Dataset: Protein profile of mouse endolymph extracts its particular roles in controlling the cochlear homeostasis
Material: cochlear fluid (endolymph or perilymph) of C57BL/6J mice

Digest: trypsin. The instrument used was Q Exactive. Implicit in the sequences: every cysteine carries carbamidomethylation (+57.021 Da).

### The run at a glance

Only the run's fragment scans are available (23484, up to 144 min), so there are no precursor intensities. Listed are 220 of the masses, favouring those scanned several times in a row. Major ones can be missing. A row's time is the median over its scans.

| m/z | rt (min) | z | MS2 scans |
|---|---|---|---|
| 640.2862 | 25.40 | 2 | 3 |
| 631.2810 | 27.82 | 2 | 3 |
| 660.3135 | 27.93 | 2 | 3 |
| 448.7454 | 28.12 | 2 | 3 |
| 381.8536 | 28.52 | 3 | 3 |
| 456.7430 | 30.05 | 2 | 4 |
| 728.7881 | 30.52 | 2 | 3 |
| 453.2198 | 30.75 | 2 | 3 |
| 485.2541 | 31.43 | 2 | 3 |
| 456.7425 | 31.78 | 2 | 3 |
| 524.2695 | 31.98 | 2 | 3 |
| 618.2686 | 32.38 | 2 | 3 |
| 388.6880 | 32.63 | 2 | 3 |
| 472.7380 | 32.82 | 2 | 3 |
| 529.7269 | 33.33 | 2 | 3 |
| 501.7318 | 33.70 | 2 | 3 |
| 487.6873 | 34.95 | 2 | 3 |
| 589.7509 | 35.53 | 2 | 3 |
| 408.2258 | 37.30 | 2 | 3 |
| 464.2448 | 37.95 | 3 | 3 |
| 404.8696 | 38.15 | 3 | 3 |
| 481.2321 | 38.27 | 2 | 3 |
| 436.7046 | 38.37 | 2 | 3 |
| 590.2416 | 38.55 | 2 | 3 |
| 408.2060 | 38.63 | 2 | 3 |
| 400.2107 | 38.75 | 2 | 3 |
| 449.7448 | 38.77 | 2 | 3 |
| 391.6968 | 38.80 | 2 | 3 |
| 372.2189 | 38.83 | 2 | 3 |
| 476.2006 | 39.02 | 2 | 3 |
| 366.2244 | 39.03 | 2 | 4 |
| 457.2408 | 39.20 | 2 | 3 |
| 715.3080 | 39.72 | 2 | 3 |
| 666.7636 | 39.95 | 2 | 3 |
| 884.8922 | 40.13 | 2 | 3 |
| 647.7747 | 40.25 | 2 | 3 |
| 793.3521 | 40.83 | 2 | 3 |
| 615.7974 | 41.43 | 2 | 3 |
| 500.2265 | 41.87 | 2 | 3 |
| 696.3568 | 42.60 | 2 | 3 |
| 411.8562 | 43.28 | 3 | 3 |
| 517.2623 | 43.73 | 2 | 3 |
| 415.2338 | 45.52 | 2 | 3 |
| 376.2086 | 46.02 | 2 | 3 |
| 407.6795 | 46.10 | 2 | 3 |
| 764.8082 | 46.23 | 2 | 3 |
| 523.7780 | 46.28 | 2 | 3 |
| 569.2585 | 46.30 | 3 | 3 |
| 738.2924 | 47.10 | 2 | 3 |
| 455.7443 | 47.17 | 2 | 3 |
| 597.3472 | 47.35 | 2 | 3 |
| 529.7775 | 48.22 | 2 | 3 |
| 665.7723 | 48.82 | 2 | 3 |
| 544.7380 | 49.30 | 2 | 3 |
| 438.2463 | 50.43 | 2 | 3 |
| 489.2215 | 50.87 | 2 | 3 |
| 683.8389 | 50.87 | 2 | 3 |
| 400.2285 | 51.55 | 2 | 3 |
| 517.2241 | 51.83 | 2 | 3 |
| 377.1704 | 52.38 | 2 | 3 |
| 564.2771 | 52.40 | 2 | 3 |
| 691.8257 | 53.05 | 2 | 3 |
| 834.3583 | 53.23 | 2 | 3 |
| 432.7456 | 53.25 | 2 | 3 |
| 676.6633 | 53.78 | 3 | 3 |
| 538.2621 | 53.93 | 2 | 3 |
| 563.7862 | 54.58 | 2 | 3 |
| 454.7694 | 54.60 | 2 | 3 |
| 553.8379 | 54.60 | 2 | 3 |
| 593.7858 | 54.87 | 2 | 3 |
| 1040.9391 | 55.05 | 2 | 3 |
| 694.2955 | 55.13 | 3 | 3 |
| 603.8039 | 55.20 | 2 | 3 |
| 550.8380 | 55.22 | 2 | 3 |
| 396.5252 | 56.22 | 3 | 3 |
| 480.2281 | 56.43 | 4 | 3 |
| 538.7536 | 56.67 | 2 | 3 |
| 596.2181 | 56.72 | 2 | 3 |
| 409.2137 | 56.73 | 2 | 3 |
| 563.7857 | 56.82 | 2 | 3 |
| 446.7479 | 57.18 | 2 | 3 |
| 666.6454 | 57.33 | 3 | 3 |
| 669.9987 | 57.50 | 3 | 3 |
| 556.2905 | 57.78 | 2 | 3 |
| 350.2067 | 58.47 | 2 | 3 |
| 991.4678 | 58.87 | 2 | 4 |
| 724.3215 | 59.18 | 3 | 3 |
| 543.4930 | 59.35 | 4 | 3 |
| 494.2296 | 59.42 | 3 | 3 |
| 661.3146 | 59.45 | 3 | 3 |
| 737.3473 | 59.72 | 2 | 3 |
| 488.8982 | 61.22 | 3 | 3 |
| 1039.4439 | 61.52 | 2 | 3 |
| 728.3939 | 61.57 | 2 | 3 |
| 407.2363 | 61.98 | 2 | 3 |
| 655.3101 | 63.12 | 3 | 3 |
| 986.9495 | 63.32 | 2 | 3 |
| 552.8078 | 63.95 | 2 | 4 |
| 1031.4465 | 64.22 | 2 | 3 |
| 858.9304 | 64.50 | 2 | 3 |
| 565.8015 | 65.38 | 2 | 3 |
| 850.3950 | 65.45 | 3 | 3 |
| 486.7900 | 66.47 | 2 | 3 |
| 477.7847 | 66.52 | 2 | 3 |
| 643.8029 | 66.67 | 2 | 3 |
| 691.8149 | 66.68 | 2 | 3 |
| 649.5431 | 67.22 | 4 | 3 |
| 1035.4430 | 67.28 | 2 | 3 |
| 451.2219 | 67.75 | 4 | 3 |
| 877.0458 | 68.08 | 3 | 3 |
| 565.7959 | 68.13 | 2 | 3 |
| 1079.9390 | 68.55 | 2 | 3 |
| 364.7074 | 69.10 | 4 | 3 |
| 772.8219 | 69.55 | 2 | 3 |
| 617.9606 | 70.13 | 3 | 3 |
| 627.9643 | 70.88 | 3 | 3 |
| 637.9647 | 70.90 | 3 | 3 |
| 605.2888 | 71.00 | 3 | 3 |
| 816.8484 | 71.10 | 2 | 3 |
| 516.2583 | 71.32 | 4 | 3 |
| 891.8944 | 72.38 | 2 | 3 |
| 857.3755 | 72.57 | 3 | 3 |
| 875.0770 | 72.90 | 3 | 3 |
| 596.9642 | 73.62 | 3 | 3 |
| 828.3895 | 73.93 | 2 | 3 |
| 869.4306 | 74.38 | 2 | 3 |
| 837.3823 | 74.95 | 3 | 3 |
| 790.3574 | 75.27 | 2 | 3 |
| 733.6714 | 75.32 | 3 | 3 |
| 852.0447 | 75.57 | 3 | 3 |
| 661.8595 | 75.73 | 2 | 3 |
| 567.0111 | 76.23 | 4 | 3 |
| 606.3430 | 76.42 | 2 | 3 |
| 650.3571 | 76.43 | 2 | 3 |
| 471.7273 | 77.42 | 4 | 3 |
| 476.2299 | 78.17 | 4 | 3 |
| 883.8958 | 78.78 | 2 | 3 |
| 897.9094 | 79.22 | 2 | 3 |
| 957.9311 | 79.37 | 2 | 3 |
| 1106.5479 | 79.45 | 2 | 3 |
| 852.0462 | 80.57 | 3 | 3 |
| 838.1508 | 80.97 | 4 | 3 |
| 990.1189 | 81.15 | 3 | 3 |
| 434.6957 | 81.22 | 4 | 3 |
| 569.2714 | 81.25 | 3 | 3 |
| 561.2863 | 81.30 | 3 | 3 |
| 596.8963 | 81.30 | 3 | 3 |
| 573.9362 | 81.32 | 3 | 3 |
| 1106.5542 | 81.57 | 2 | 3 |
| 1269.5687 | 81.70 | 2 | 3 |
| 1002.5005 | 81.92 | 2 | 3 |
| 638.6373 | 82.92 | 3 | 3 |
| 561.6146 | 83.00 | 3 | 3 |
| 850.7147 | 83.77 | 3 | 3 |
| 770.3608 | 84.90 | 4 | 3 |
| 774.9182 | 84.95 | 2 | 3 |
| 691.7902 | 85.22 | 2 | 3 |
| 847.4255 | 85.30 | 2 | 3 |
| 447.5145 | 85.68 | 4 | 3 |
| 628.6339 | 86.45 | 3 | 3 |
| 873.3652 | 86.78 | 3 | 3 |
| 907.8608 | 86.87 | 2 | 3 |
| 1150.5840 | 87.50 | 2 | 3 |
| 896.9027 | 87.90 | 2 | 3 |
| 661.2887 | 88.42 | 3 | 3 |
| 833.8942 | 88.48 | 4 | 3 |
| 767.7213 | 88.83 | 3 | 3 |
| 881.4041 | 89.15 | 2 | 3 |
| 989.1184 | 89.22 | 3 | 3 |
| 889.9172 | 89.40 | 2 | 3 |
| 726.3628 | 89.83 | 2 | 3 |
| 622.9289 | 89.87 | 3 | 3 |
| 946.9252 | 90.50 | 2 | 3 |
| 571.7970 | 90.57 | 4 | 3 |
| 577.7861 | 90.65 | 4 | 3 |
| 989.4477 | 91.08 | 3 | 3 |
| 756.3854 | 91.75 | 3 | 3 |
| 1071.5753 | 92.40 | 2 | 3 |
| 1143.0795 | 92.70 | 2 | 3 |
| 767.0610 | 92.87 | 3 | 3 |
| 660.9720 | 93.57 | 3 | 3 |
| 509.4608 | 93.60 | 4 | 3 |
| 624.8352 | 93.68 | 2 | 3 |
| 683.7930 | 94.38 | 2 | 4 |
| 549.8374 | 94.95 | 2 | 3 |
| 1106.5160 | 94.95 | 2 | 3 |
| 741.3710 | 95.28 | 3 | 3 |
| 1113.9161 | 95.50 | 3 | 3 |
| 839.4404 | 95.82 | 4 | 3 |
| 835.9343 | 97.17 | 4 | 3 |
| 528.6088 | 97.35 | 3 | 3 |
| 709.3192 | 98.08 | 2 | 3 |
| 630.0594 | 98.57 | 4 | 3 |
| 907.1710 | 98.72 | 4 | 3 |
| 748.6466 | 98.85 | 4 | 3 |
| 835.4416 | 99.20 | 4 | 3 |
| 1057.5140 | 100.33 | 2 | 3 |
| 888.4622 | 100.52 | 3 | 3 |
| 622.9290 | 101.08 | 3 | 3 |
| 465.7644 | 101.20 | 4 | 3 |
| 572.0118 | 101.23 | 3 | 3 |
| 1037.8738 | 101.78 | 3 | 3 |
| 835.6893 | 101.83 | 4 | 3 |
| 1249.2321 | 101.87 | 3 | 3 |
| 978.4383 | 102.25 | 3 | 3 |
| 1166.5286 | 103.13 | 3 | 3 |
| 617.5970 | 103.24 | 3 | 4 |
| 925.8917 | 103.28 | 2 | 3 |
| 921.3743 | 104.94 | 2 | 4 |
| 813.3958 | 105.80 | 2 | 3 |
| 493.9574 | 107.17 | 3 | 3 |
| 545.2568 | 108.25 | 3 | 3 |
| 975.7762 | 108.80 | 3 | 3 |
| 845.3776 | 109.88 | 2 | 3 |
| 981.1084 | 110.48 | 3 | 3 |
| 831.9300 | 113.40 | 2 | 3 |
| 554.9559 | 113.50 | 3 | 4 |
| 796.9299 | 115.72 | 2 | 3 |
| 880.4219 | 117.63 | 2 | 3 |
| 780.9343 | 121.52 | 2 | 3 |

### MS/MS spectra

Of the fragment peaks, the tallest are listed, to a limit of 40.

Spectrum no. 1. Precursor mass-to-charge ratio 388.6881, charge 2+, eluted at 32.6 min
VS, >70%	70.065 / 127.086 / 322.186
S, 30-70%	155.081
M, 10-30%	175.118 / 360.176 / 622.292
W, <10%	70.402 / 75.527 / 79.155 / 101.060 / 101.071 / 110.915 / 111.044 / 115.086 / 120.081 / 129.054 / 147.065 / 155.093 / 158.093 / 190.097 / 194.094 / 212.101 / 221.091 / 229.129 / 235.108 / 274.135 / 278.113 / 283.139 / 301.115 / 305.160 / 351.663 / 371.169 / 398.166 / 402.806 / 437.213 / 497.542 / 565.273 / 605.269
Candidate: GPGQDFR, probability 0.99
Peak annotations: 175.118 = y1, 322.186 = y2, 437.213 = y3, 565.273 = y4, 283.139 = y4²⁺, 622.292 = y5, 360.176 = y6²⁺, 155.081 = b2, 212.101 = b3, 158.093 = y1-NH3, 305.160 = y2-NH3, 274.135 = y4-H2O²⁺, 605.269 = y5-NH3, 351.663 = y6-NH3²⁺, 194.094 = b3-H2O, 127.086 = a2, 301.115 = int GQD, 398.166 = int PGQD, 70.065 = Imm-P, 101.071 = Imm-Q, 120.081 = Imm-F

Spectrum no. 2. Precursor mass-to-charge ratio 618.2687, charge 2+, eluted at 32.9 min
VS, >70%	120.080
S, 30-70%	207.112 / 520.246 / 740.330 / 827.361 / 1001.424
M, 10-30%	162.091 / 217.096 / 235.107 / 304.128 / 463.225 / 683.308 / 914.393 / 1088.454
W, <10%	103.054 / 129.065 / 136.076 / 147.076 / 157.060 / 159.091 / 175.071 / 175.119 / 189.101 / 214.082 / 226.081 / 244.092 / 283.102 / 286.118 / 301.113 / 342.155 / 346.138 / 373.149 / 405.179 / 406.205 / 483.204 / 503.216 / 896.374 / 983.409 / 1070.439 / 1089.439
Candidate: FSSSSGYGGGSSR, probability 0.99
Peak annotations: 175.119 = y1, 406.205 = y4, 463.225 = y5, 520.246 = y6, 683.308 = y7, 342.155 = y7²⁺, 740.330 = y8, 827.361 = y9, 914.393 = y10, 1001.424 = y11, 1088.454 = y12, 235.107 = b2, 503.216 = y6-NH3, 405.179 = y9-H2O²⁺, 896.374 = y10-H2O, 983.409 = y11-H2O, 1070.439 = y12-H2O, 217.096 = b2-H2O, 304.128 = b3-H2O, 207.112 = a2, 147.076 = int SS-CO, 157.060 = int SS-H2O, 175.071 = int SS, 120.080 = Imm-F, 136.076 = Imm-Y

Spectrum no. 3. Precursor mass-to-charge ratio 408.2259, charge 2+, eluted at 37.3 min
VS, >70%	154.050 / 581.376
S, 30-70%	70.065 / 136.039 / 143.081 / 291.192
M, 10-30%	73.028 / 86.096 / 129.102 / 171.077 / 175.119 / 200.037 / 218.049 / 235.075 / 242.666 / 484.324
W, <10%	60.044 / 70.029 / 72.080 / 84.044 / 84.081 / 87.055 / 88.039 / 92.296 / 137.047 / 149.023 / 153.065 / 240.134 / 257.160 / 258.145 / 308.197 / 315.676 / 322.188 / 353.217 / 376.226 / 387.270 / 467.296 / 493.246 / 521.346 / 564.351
Candidate: SM(+15.99)PPIVR, probability 0.98
Peak annotations: 175.119 = y1, 387.270 = y3, 484.324 = y4, 242.666 = y4²⁺, 581.376 = y5, 291.192 = y5²⁺, 235.075 = b2, 257.160 = y2-NH3, 467.296 = y4-NH3, 564.351 = y5-NH3, 171.077 = b2-CH4SO, 60.044 = a1, 376.226 = parent-CH4SO²⁺, 308.197 = int PPI, 70.065 = Imm-P, 72.080 = Imm-V, 86.096 = Imm-L/I

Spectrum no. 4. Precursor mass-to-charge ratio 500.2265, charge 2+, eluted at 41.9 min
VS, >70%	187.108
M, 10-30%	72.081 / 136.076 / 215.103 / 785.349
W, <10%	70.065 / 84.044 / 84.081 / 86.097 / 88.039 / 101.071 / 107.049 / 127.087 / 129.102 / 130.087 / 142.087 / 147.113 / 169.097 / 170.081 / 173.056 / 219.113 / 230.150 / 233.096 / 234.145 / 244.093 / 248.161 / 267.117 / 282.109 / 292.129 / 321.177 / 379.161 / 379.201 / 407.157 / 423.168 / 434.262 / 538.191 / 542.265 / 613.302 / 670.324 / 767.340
Candidate: DVDGAYMTK, probability 0.99
Peak annotations: 147.113 = y1, 248.161 = y2, 379.201 = y3, 542.265 = y4, 613.302 = y5, 670.324 = y6, 785.349 = y7, 215.103 = b2, 129.102 = y1-H2O, 130.087 = y1-NH3, 230.150 = y2-H2O, 767.340 = y7-H2O, 88.039 = a1, 187.108 = a2, 173.056 = int DG, 233.096 = int MT, 244.093 = int DGA, 292.129 = int GAY, 407.157 = int DGAY, 423.168 = int GAYM, 72.081 = Imm-V, 84.081 = Imm-K-NH3, 136.076 = Imm-Y

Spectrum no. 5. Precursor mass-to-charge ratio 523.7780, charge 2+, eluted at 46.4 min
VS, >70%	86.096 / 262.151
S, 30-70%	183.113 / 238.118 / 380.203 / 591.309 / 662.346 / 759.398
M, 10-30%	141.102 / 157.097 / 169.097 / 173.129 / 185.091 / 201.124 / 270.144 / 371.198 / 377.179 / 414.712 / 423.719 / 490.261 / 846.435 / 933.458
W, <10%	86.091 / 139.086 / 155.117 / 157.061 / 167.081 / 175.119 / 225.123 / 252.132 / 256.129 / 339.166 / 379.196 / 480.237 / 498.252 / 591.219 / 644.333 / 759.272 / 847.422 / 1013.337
Candidate: LSSPATLN(+0.98)SR, probability 0.99
Peak annotations: 175.119 = y1, 262.151 = y2, 377.179 = y3, 490.261 = y4, 591.309 = y5, 662.346 = y6, 759.398 = y7, 380.203 = y7²⁺, 846.435 = y8, 423.719 = y8²⁺, 933.458 = y9, 201.124 = b2, 644.333 = y6-H2O, 371.198 = y7-H2O²⁺, 414.712 = y8-H2O²⁺, 183.113 = b2-H2O, 270.144 = b3-H2O, 173.129 = a2, 141.102 = int PA-CO, 157.097 = int SP-CO, 167.081 = int SP-H2O, 169.097 = int PA, 185.091 = int SP, 238.118 = int SPA-H2O, 256.129 = int SPA, 498.252 = int PATLN(+0.98), 86.096 = Imm-L/I

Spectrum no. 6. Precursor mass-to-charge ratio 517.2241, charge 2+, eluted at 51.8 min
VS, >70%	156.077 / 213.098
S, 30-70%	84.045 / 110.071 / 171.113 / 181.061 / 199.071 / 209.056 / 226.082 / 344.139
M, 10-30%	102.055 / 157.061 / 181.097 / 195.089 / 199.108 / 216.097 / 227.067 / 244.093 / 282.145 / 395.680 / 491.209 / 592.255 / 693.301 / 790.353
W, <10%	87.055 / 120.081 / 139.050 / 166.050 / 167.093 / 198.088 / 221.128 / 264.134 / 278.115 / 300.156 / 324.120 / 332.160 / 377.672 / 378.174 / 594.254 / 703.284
Candidate: ENPTTFMGH, probability 0.99
Peak annotations: 156.077 = y1, 213.098 = y2, 344.139 = y3, 491.209 = y4, 592.255 = y5, 693.301 = y6, 790.353 = y7, 395.680 = y7²⁺, 244.093 = b2, 195.089 = y2-H2O, 226.082 = b2-H2O, 227.067 = b2-NH3, 324.120 = b3-NH3, 102.055 = a1, 216.097 = a2, 171.113 = int PT-CO, 181.097 = int PT-H2O, 199.108 = int PT, 282.145 = int PTT-H2O, 300.156 = int PTT, 84.045 = Imm-E-H2O, 87.055 = Imm-N, 110.071 = Imm-H, 120.081 = Imm-F

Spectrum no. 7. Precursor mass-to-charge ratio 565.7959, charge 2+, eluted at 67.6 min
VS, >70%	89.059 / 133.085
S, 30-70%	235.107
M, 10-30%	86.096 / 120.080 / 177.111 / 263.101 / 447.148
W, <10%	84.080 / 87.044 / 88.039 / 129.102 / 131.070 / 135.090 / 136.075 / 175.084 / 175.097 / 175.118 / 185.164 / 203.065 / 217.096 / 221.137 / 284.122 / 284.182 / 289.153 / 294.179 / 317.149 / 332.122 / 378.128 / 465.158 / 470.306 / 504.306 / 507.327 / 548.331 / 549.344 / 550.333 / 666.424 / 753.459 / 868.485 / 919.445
Candidate: DFDSVPPVVR, probability 0.99
Peak annotations: 175.118 = y1, 470.306 = y4, 284.182 = y5²⁺, 666.424 = y6, 753.459 = y7, 868.485 = y8, 263.101 = b2, 378.128 = b3, 465.158 = b4, 550.333 = y5-NH3, 447.148 = b4-H2O, 88.039 = a1, 235.107 = a2, 294.179 = int VPP, 120.080 = Imm-F

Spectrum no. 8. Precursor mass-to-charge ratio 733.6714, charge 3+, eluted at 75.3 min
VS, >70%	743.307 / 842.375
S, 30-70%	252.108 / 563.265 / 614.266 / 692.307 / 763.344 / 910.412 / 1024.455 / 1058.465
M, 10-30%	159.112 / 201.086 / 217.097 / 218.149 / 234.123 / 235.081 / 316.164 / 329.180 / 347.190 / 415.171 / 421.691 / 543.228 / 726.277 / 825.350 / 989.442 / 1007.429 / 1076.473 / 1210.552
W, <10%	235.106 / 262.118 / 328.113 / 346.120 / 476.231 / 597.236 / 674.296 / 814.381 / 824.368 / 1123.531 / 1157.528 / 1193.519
Candidate: NHYQAEVFSVNFAESEEAK, probability 0.99
Peak annotations: 218.149 = y2, 347.190 = y3, 476.231 = y4, 563.265 = y5, 692.307 = y6, 763.344 = y7, 910.412 = y8, 1024.455 = y9, 1123.531 = y10, 1210.552 = y11, 252.108 = b2, 415.171 = b3, 543.228 = b4, 614.266 = b5, 743.307 = b6, 842.375 = b7, 421.691 = b7²⁺, 989.442 = b8, 1076.473 = b9, 329.180 = y3-H2O, 674.296 = y6-H2O, 1007.429 = y9-NH3, 1193.519 = y11-NH3, 235.081 = b2-NH3, 597.236 = b5-NH3, 726.277 = b6-NH3, 824.368 = b7-H2O, 825.350 = b7-NH3, 1058.465 = b9-H2O, 1157.528 = b10-H2O, 814.381 = a7, 201.086 = int AE, 217.097 = int FS-H2O, 234.123 = int NF-CO, 235.106 = int FS, 262.118 = int NF, 328.113 = int ESE-H2O, 346.120 = int ESE

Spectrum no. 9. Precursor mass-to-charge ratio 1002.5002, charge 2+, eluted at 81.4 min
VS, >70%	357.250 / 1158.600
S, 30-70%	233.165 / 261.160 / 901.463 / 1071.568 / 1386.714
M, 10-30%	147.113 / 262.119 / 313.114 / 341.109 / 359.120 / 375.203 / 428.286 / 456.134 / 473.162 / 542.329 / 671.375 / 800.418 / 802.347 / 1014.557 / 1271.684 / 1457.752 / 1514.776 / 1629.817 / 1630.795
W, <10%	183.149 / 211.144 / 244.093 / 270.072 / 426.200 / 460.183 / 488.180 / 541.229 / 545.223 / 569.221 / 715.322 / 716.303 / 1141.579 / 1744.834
Candidate: IFNS(+27.99)GADLSGITEENAPLK, probability 0.90
Peak annotations: 147.113 = y1, 357.250 = y3, 428.286 = y4, 542.329 = y5, 671.375 = y6, 800.418 = y7, 901.463 = y8, 1014.557 = y9, 1071.568 = y10, 1158.600 = y11, 1271.684 = y12, 1386.714 = y13, 1457.752 = y14, 1514.776 = y15, 261.160 = b2, 375.203 = b3, 1141.579 = y11-NH3, 233.165 = a2, 183.149 = int PL-CO, 211.144 = int PL, 244.093 = int EN, 262.119 = int FN, 359.120 = int S(+27.99)GAD

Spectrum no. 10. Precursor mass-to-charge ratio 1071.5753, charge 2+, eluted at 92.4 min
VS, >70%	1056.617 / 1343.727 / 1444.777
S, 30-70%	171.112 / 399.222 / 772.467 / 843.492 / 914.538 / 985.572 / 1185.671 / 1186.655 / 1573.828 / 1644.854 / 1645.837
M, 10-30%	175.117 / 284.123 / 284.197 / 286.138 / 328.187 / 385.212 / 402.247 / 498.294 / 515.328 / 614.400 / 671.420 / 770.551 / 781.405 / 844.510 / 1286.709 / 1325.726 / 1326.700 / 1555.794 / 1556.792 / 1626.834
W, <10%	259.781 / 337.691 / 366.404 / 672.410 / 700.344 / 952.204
Candidate: AVLDVAETGTEAAAATGVIGGIR, probability 0.99
Peak annotations: 175.117 = y1, 402.247 = y4, 515.328 = y5, 614.400 = y6, 671.420 = y7, 772.467 = y8, 843.492 = y9, 914.538 = y10, 985.572 = y11, 1056.617 = y12, 1185.671 = y13, 1286.709 = y14, 1343.727 = y15, 1444.777 = y16, 1573.828 = y17, 1644.854 = y18, 171.112 = b2, 284.197 = b3, 399.222 = b4, 498.294 = b5, 385.212 = y4-NH3, 1325.726 = y15-H2O, 1326.700 = y15-NH3, 1555.794 = y17-H2O, 1556.792 = y17-NH3, 1626.834 = y18-H2O, 781.405 = b8-H2O, 286.138 = int DVA, 328.187 = int VLD

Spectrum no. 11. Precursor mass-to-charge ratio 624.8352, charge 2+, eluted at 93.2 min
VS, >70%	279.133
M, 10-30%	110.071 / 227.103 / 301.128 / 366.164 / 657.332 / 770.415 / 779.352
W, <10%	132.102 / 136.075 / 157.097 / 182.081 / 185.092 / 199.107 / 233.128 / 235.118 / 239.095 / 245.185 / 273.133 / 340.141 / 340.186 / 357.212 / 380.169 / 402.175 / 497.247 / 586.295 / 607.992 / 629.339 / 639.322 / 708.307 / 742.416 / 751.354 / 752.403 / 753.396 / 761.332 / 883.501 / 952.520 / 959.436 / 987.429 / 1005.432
Candidate: HYTIAALLSPY, probability 0.99
Peak annotations: 182.081 = y1, 279.133 = y2, 366.164 = y3, 301.128 = b2, 402.175 = b3, 586.295 = b5, 657.332 = b6, 770.415 = b7, 883.501 = b8, 497.247 = b4-H2O, 639.322 = b6-H2O, 752.403 = b7-H2O, 952.520 = b9-H2O, 273.133 = a2, 629.339 = a6, 742.416 = a7, 157.097 = int SP-CO, 185.092 = int SP, 357.212 = int TIAA, 110.071 = Imm-H, 136.075 = Imm-Y

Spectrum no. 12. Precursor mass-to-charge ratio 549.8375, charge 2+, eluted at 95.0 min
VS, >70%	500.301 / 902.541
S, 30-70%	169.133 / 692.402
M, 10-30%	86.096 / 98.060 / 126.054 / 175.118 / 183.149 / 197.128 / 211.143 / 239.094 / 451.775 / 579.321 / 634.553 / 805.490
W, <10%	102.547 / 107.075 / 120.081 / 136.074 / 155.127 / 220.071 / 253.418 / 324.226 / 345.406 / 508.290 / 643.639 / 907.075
Candidate: VPPLIASFVR, probability 0.99
Peak annotations: 175.118 = y1, 508.290 = y4, 579.321 = y5, 692.402 = y6, 805.490 = y7, 902.541 = y8, 451.775 = y8²⁺, 500.301 = y9²⁺, 197.128 = b2, 169.133 = a2, 183.149 = int PL-CO, 211.143 = int PL, 324.226 = int PLI, 86.096 = Imm-L/I, 120.081 = Imm-F

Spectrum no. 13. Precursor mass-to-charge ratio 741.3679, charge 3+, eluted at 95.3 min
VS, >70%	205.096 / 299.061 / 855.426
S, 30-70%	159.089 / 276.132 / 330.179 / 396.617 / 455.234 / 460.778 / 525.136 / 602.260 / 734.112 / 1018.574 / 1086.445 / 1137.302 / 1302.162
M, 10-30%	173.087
Candidate: FGAVFLWDTGSSVGEITGHNK, probability 0.60; or something else, probability 0.40
Peak annotations: 455.234 = y4, 855.426 = y8, 205.096 = b2, 276.132 = b3, 159.089 = Imm-W

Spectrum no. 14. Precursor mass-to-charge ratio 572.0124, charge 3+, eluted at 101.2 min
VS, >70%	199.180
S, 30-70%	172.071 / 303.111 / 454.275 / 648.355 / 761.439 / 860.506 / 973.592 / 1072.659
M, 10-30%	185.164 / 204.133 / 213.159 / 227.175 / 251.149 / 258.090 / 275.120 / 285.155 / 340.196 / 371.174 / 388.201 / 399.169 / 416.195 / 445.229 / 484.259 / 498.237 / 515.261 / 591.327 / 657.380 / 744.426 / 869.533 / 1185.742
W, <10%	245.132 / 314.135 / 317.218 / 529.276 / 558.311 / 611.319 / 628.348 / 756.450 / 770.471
Candidate: LLGNMIVIVLGHHLGK, probability 0.99
Peak annotations: 204.133 = y2, 317.218 = y3, 454.275 = y4, 648.355 = y6, 761.439 = y7, 860.506 = y8, 973.592 = y9, 1072.659 = y10, 1185.742 = y11, 744.426 = y14²⁺, 227.175 = b2, 529.276 = b5, 199.180 = a2, 172.071 = int GN, 185.164 = int IV-CO, 213.159 = int IV, 245.132 = int MI, 251.149 = int HL, 285.155 = int LGN, 303.111 = int GNM, 416.195 = int LGNM, 445.229 = int LGHH

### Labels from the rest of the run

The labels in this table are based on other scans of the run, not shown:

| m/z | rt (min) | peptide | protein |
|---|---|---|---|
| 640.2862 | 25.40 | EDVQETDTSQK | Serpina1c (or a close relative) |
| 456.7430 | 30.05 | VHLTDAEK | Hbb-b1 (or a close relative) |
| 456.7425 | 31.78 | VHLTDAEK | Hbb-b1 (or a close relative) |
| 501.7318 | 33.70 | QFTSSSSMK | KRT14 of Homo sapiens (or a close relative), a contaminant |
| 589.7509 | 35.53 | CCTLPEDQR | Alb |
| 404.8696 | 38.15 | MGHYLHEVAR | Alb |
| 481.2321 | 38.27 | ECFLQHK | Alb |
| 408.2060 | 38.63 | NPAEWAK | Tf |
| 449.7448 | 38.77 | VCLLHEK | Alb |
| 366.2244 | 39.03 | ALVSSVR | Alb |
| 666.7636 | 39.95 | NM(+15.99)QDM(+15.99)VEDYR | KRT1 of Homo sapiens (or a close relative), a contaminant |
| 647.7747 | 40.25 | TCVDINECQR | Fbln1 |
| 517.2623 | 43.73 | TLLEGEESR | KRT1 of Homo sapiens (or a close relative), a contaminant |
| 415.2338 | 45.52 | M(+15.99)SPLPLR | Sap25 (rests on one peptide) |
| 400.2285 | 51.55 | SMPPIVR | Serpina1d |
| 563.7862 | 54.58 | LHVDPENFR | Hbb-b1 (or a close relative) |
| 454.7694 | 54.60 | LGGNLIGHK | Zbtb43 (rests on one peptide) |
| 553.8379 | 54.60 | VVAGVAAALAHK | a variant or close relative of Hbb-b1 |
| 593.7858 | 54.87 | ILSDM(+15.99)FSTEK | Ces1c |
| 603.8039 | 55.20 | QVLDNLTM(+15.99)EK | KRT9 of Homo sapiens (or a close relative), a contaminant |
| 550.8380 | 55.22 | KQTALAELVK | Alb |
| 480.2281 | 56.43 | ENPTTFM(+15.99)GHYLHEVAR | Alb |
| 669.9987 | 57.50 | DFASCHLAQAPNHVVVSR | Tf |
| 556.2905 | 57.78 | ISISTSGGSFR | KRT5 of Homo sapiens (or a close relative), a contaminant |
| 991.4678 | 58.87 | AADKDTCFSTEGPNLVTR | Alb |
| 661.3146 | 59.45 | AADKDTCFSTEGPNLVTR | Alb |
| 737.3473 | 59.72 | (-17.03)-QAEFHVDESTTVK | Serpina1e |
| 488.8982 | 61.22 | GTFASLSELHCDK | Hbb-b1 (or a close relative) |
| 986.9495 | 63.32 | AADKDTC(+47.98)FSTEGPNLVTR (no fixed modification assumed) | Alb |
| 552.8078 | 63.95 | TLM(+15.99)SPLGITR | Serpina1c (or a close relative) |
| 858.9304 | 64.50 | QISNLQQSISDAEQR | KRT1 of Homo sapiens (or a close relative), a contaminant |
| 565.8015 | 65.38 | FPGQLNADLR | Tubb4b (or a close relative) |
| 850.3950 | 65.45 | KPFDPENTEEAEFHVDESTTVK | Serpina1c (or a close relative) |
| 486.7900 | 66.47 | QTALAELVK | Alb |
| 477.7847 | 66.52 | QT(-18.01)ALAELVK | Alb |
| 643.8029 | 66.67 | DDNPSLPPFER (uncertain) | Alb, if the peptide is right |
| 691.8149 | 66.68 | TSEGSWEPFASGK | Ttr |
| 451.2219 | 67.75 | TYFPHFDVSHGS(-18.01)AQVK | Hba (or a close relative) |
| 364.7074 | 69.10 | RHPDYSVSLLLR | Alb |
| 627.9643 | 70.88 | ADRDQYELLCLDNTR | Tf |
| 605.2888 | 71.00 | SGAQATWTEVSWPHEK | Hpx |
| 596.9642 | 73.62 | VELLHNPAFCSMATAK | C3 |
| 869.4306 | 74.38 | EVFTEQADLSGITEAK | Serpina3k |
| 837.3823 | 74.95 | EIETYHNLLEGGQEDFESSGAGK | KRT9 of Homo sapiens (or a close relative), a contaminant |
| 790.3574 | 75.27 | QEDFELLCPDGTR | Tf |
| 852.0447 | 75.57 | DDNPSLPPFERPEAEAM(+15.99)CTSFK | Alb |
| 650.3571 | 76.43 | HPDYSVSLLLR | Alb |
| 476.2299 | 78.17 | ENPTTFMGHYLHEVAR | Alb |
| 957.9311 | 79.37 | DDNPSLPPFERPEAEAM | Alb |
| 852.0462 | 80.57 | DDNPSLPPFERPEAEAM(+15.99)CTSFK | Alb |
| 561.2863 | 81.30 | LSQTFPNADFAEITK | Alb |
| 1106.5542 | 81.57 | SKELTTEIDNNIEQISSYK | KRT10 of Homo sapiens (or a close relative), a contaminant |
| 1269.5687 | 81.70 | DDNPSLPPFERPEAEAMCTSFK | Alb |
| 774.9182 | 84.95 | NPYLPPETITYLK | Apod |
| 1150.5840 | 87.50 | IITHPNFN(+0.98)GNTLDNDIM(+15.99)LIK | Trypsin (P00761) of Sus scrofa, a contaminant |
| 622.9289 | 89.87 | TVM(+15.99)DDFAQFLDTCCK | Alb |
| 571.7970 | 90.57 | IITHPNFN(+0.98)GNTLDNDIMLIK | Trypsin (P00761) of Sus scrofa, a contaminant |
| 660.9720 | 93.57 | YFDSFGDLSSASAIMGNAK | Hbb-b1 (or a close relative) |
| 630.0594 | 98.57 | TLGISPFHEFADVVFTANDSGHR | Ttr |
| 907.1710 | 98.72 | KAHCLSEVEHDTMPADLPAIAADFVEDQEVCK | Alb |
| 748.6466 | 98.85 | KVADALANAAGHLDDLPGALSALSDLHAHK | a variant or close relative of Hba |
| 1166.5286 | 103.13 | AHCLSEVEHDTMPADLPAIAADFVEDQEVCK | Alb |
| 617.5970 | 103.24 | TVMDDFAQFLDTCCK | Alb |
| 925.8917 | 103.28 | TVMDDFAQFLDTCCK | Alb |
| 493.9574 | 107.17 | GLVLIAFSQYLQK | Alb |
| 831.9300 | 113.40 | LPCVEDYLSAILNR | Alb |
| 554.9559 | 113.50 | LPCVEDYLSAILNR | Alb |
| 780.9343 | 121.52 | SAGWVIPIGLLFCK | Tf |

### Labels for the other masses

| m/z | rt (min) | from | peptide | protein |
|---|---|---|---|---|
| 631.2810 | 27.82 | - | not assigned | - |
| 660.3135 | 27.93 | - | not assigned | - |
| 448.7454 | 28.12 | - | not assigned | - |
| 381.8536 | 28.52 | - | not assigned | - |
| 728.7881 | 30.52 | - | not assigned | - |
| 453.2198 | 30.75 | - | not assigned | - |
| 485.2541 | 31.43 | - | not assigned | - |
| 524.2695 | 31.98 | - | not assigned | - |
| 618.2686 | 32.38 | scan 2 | FSSSSGYGGGSSR | KRT9 of Homo sapiens (or a close relative), a contaminant |
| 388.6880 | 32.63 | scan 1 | GPGQDFR | Ptgds |
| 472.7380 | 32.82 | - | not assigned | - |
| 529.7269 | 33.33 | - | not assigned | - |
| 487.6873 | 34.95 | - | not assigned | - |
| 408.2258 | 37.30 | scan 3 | SM(+15.99)PPIVR | Serpina1d |
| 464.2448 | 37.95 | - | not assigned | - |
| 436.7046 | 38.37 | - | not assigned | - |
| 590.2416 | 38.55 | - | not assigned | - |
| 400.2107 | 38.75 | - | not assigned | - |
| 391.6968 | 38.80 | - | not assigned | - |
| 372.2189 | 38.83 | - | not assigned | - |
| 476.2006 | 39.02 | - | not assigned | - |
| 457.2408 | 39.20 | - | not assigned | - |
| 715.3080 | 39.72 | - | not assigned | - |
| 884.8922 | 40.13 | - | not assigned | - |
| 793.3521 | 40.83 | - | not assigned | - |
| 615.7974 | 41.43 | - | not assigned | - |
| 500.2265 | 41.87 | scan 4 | DVDGAYMTK | KRT1 of Homo sapiens (or a close relative), a contaminant |
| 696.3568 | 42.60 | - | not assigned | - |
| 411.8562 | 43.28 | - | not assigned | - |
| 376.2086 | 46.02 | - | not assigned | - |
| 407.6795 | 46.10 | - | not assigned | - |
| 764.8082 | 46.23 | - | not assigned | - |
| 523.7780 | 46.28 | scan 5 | LSSPATLN(+0.98)SR | Trypsin (P00761) of Sus scrofa, a contaminant |
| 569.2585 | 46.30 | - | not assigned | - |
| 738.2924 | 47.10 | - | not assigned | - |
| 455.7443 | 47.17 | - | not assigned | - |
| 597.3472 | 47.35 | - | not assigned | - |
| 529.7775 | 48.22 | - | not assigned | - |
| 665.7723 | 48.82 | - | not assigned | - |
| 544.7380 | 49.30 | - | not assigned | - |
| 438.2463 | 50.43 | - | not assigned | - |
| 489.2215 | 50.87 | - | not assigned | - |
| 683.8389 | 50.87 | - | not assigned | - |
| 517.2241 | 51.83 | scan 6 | ENPTTFMGH | Alb |
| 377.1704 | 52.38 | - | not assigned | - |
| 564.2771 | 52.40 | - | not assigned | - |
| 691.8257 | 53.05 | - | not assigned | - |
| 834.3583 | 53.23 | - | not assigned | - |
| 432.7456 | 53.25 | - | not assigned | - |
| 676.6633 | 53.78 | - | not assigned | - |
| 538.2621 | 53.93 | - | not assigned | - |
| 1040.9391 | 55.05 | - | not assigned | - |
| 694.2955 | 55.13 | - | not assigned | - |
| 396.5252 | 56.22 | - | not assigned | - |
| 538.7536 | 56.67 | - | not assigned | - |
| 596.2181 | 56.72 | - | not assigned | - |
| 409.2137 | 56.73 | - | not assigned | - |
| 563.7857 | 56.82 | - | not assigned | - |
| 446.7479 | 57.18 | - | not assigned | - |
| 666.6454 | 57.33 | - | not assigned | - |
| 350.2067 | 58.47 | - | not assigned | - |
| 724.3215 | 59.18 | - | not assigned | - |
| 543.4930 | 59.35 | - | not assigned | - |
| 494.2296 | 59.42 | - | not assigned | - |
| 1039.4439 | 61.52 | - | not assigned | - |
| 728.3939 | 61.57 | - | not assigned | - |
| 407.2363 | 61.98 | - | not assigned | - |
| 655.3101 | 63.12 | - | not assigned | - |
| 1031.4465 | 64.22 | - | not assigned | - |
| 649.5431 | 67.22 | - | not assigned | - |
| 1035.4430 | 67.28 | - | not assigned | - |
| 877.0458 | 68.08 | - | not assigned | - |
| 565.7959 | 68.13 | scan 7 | DFDSVPPVVR | C3 |
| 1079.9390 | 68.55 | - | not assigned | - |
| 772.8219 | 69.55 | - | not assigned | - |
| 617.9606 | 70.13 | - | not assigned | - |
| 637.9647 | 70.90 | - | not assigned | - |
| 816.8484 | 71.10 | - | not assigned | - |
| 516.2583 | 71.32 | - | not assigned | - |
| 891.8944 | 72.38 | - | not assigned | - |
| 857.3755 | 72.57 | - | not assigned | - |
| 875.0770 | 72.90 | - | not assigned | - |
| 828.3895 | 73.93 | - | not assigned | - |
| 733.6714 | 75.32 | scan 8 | NHYQAEVFSVNFAESEEAK | Serpina1c (or a close relative) |
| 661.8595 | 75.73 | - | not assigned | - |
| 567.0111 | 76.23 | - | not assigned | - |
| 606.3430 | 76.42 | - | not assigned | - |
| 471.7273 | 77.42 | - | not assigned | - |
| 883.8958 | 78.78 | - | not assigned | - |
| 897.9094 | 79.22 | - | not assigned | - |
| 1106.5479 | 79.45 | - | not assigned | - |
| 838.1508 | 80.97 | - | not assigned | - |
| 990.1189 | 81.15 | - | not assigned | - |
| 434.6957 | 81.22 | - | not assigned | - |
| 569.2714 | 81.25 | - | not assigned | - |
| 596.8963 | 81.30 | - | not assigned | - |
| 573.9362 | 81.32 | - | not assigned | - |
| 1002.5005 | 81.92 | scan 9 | IFNS(+27.99)GADLSGITEENAPLK | Serpina1e |
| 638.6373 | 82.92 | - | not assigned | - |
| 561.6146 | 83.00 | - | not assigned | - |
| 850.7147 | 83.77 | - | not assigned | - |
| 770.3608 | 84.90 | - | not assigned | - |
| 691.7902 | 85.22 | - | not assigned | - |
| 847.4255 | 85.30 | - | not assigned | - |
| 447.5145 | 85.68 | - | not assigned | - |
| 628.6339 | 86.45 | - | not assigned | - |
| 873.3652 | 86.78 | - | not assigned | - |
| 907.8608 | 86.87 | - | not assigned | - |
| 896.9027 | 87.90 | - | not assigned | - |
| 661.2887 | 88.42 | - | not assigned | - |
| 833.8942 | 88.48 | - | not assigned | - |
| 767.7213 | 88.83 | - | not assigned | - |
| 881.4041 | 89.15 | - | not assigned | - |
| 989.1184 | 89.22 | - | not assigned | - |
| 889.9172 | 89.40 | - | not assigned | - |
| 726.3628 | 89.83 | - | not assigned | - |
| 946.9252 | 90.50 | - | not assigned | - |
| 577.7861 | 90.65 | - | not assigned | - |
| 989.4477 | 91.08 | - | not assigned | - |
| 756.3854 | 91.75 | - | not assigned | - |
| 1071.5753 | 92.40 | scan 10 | AVLDVAETGTEAAAATGVIGGIR | Serpina3k |
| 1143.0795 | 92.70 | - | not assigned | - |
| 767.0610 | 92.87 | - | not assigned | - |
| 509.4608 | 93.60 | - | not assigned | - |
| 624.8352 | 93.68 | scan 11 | HYTIAALLSPY | Ttr |
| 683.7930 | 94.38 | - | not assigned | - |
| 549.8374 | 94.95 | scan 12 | VPPLIASFVR | Gsto1 |
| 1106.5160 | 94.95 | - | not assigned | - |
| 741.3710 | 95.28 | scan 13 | FGAVFLWDTGSSVGEITGHNK (uncertain) | Wdr1, if the peptide is right |
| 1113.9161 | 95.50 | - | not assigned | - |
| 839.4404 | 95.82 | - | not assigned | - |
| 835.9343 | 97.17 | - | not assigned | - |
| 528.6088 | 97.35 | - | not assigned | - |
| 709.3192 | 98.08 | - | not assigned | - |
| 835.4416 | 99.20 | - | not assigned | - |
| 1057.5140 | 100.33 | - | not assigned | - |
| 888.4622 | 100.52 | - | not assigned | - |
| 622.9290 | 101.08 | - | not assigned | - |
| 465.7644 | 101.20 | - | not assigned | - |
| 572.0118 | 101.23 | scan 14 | LLGNMIVIVLGHHLGK | Hbb-b1 (or a close relative) |
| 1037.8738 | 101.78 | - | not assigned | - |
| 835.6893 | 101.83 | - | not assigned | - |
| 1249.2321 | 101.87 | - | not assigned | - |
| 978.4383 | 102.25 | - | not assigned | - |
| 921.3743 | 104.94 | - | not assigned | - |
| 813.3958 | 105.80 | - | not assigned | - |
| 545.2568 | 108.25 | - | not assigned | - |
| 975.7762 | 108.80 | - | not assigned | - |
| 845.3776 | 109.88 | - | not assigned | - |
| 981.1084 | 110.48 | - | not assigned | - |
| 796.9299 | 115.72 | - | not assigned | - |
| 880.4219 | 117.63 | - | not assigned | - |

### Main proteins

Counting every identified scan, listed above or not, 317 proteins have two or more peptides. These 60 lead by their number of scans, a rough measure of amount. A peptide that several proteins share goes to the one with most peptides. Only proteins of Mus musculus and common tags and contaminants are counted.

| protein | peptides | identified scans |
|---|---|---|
| Albumin (Alb, P07724) | 132 | 555 |
| Hemoglobin subunit beta-1 (Hbb-b1, P02088) | 52 | 229 |
| Serotransferrin (Tf, Q921I1) | 64 | 157 |
| Hemoglobin subunit alpha (Hba, P01942) | 51 | 153 |
| Keratin, type II cytoskeletal 1 (KRT1, P04264, Homo sapiens), a common contaminant | 56 | 129 |
| Trypsin (P00761, Sus scrofa), a common contaminant | 27 | 120 |
| Complement C3 (C3, P01027) | 80 | 108 |
| Keratin, type I cytoskeletal 9 (KRT9, P35527, Homo sapiens), a common contaminant | 43 | 88 |
| Keratin, type I cytoskeletal 10 (KRT10, P13645, Homo sapiens), a common contaminant | 47 | 86 |
| Pregnancy zone protein (Pzp, Q61838) | 57 | 80 |
| Alpha-1-antitrypsin 1-3 (Serpina1c, Q00896) (or a close relative) | 34 | 76 |
| Keratin, type II cytoskeletal 2 epidermal (KRT2, P35908, Homo sapiens), a common contaminant | 47 | 67 |
| Autotaxin (Enpp2, Q9R1E6) | 34 | 62 |
| Serine (or cysteine) peptidase inhibitor, clade A, member 3K (Serpina3k, A0A0R4J0I1) | 33 | 62 |
| Hemopexin (Hpx, Q91X72) | 29 | 62 |
| Murinoglobulin-1 (Mug1, P28665) | 43 | 60 |
| Keratin, type I cytoskeletal 14 (KRT14, P02533, Homo sapiens), a common contaminant | 36 | 52 |
| Apolipoprotein A-I (Apoa1, Q00623) | 25 | 51 |
| Keratin, type II cytoskeletal 6A (KRT6A, P02538, Homo sapiens), a common contaminant | 34 | 46 |
| Keratin, type II cytoskeletal 5 (KRT5, P13647, Homo sapiens), a common contaminant | 25 | 36 |
| Carboxylesterase 1C (Ces1c, P23953) | 21 | 34 |
| Actin, cytoplasmic 1 (Actb, P60710) | 19 | 34 |
| Gelsolin (Gsn, P13020) | 25 | 33 |
| Vitamin D-binding protein (Gc, P21614) | 22 | 33 |
| Apolipoprotein A-IV (Apoa4, P06728) | 21 | 30 |
| Ceruloplasmin (Cp, Q61147) | 26 | 27 |
| Plasminogen (Plg, P20918) | 24 | 26 |
| Antithrombin-III (Serpinc1, P32261) | 20 | 26 |
| Kininogen-1 (Kng1, O08677) | 20 | 26 |
| Albumin (ALB, P02768, Homo sapiens), a common contaminant | 23 | 25 |
| Fructose-bisphosphate aldolase A (Aldoa, P05064) | 20 | 25 |
| Clusterin (Clu, Q06890) | 18 | 25 |
| Prostaglandin-H2 D-isomerase (Ptgds, O09114) | 11 | 25 |
| Complement factor H (Cfh, P06909) | 21 | 24 |
| Transthyretin (Ttr, P07309) | 13 | 24 |
| Heat shock cognate 71 kDa protein (Hspa8, P63017) | 18 | 23 |
| Alpha-1-antitrypsin 1-5 (Serpina1e, Q00898) | 11 | 23 |
| Creatine kinase M-type (Ckm, P07310) | 15 | 21 |
| Alpha-actinin-4 (Actn4, P57780) | 19 | 19 |
| Inhibitor of carbonic anhydrase (Inhca, Q9DBD0) | 16 | 19 |
| Keratin, type I cytoskeletal 16 (KRT16, P08779, Homo sapiens), a common contaminant | 16 | 19 |
| Apolipoprotein E (Apoe, P08226) | 13 | 19 |
| Desmoplakin (Dsp, E9Q557) | 17 | 18 |
| Cystatin-C (Cst3, P21460) | 11 | 18 |
| Alpha-2-HS-glycoprotein (Ahsg, P29699) | 6 | 18 |
| Cochlin (Coch, Q62507) | 14 | 17 |
| Carbonic anhydrase 2 (Ca2, P00920) | 12 | 17 |
| Alpha-enolase (Eno1, P17182) | 12 | 17 |
| Alpha-1-antitrypsin 1-4 (Serpina1d, Q00897) | 10 | 17 |
| Apolipoprotein D (Apod, P51910) | 8 | 17 |
| Complement C4-B (C4b, P01029) | 16 | 16 |
| Sulfhydryl oxidase 1 (Qsox1, Q8BND5) | 15 | 16 |
| Complement factor B (Cfb, P04186) | 15 | 16 |
| SPARC-like protein 1 (Sparcl1, P70663) | 11 | 16 |
| Junction plakoglobin (Jup, Q02257) | 13 | 15 |
| Tubulin beta-4B chain (Tubb4b, P68372) | 11 | 15 |
| Tubulin alpha-1A chain (Tuba1a, P68369) (or a close relative) | 11 | 15 |
| Inter alpha-trypsin inhibitor, heavy chain 4 (Itih4, A6X935) | 14 | 14 |
| Aconitate hydratase, mitochondrial (Aco2, Q99KI0) | 14 | 14 |
| Methanethiol oxidase (Selenbp1, P17563) | 13 | 14 |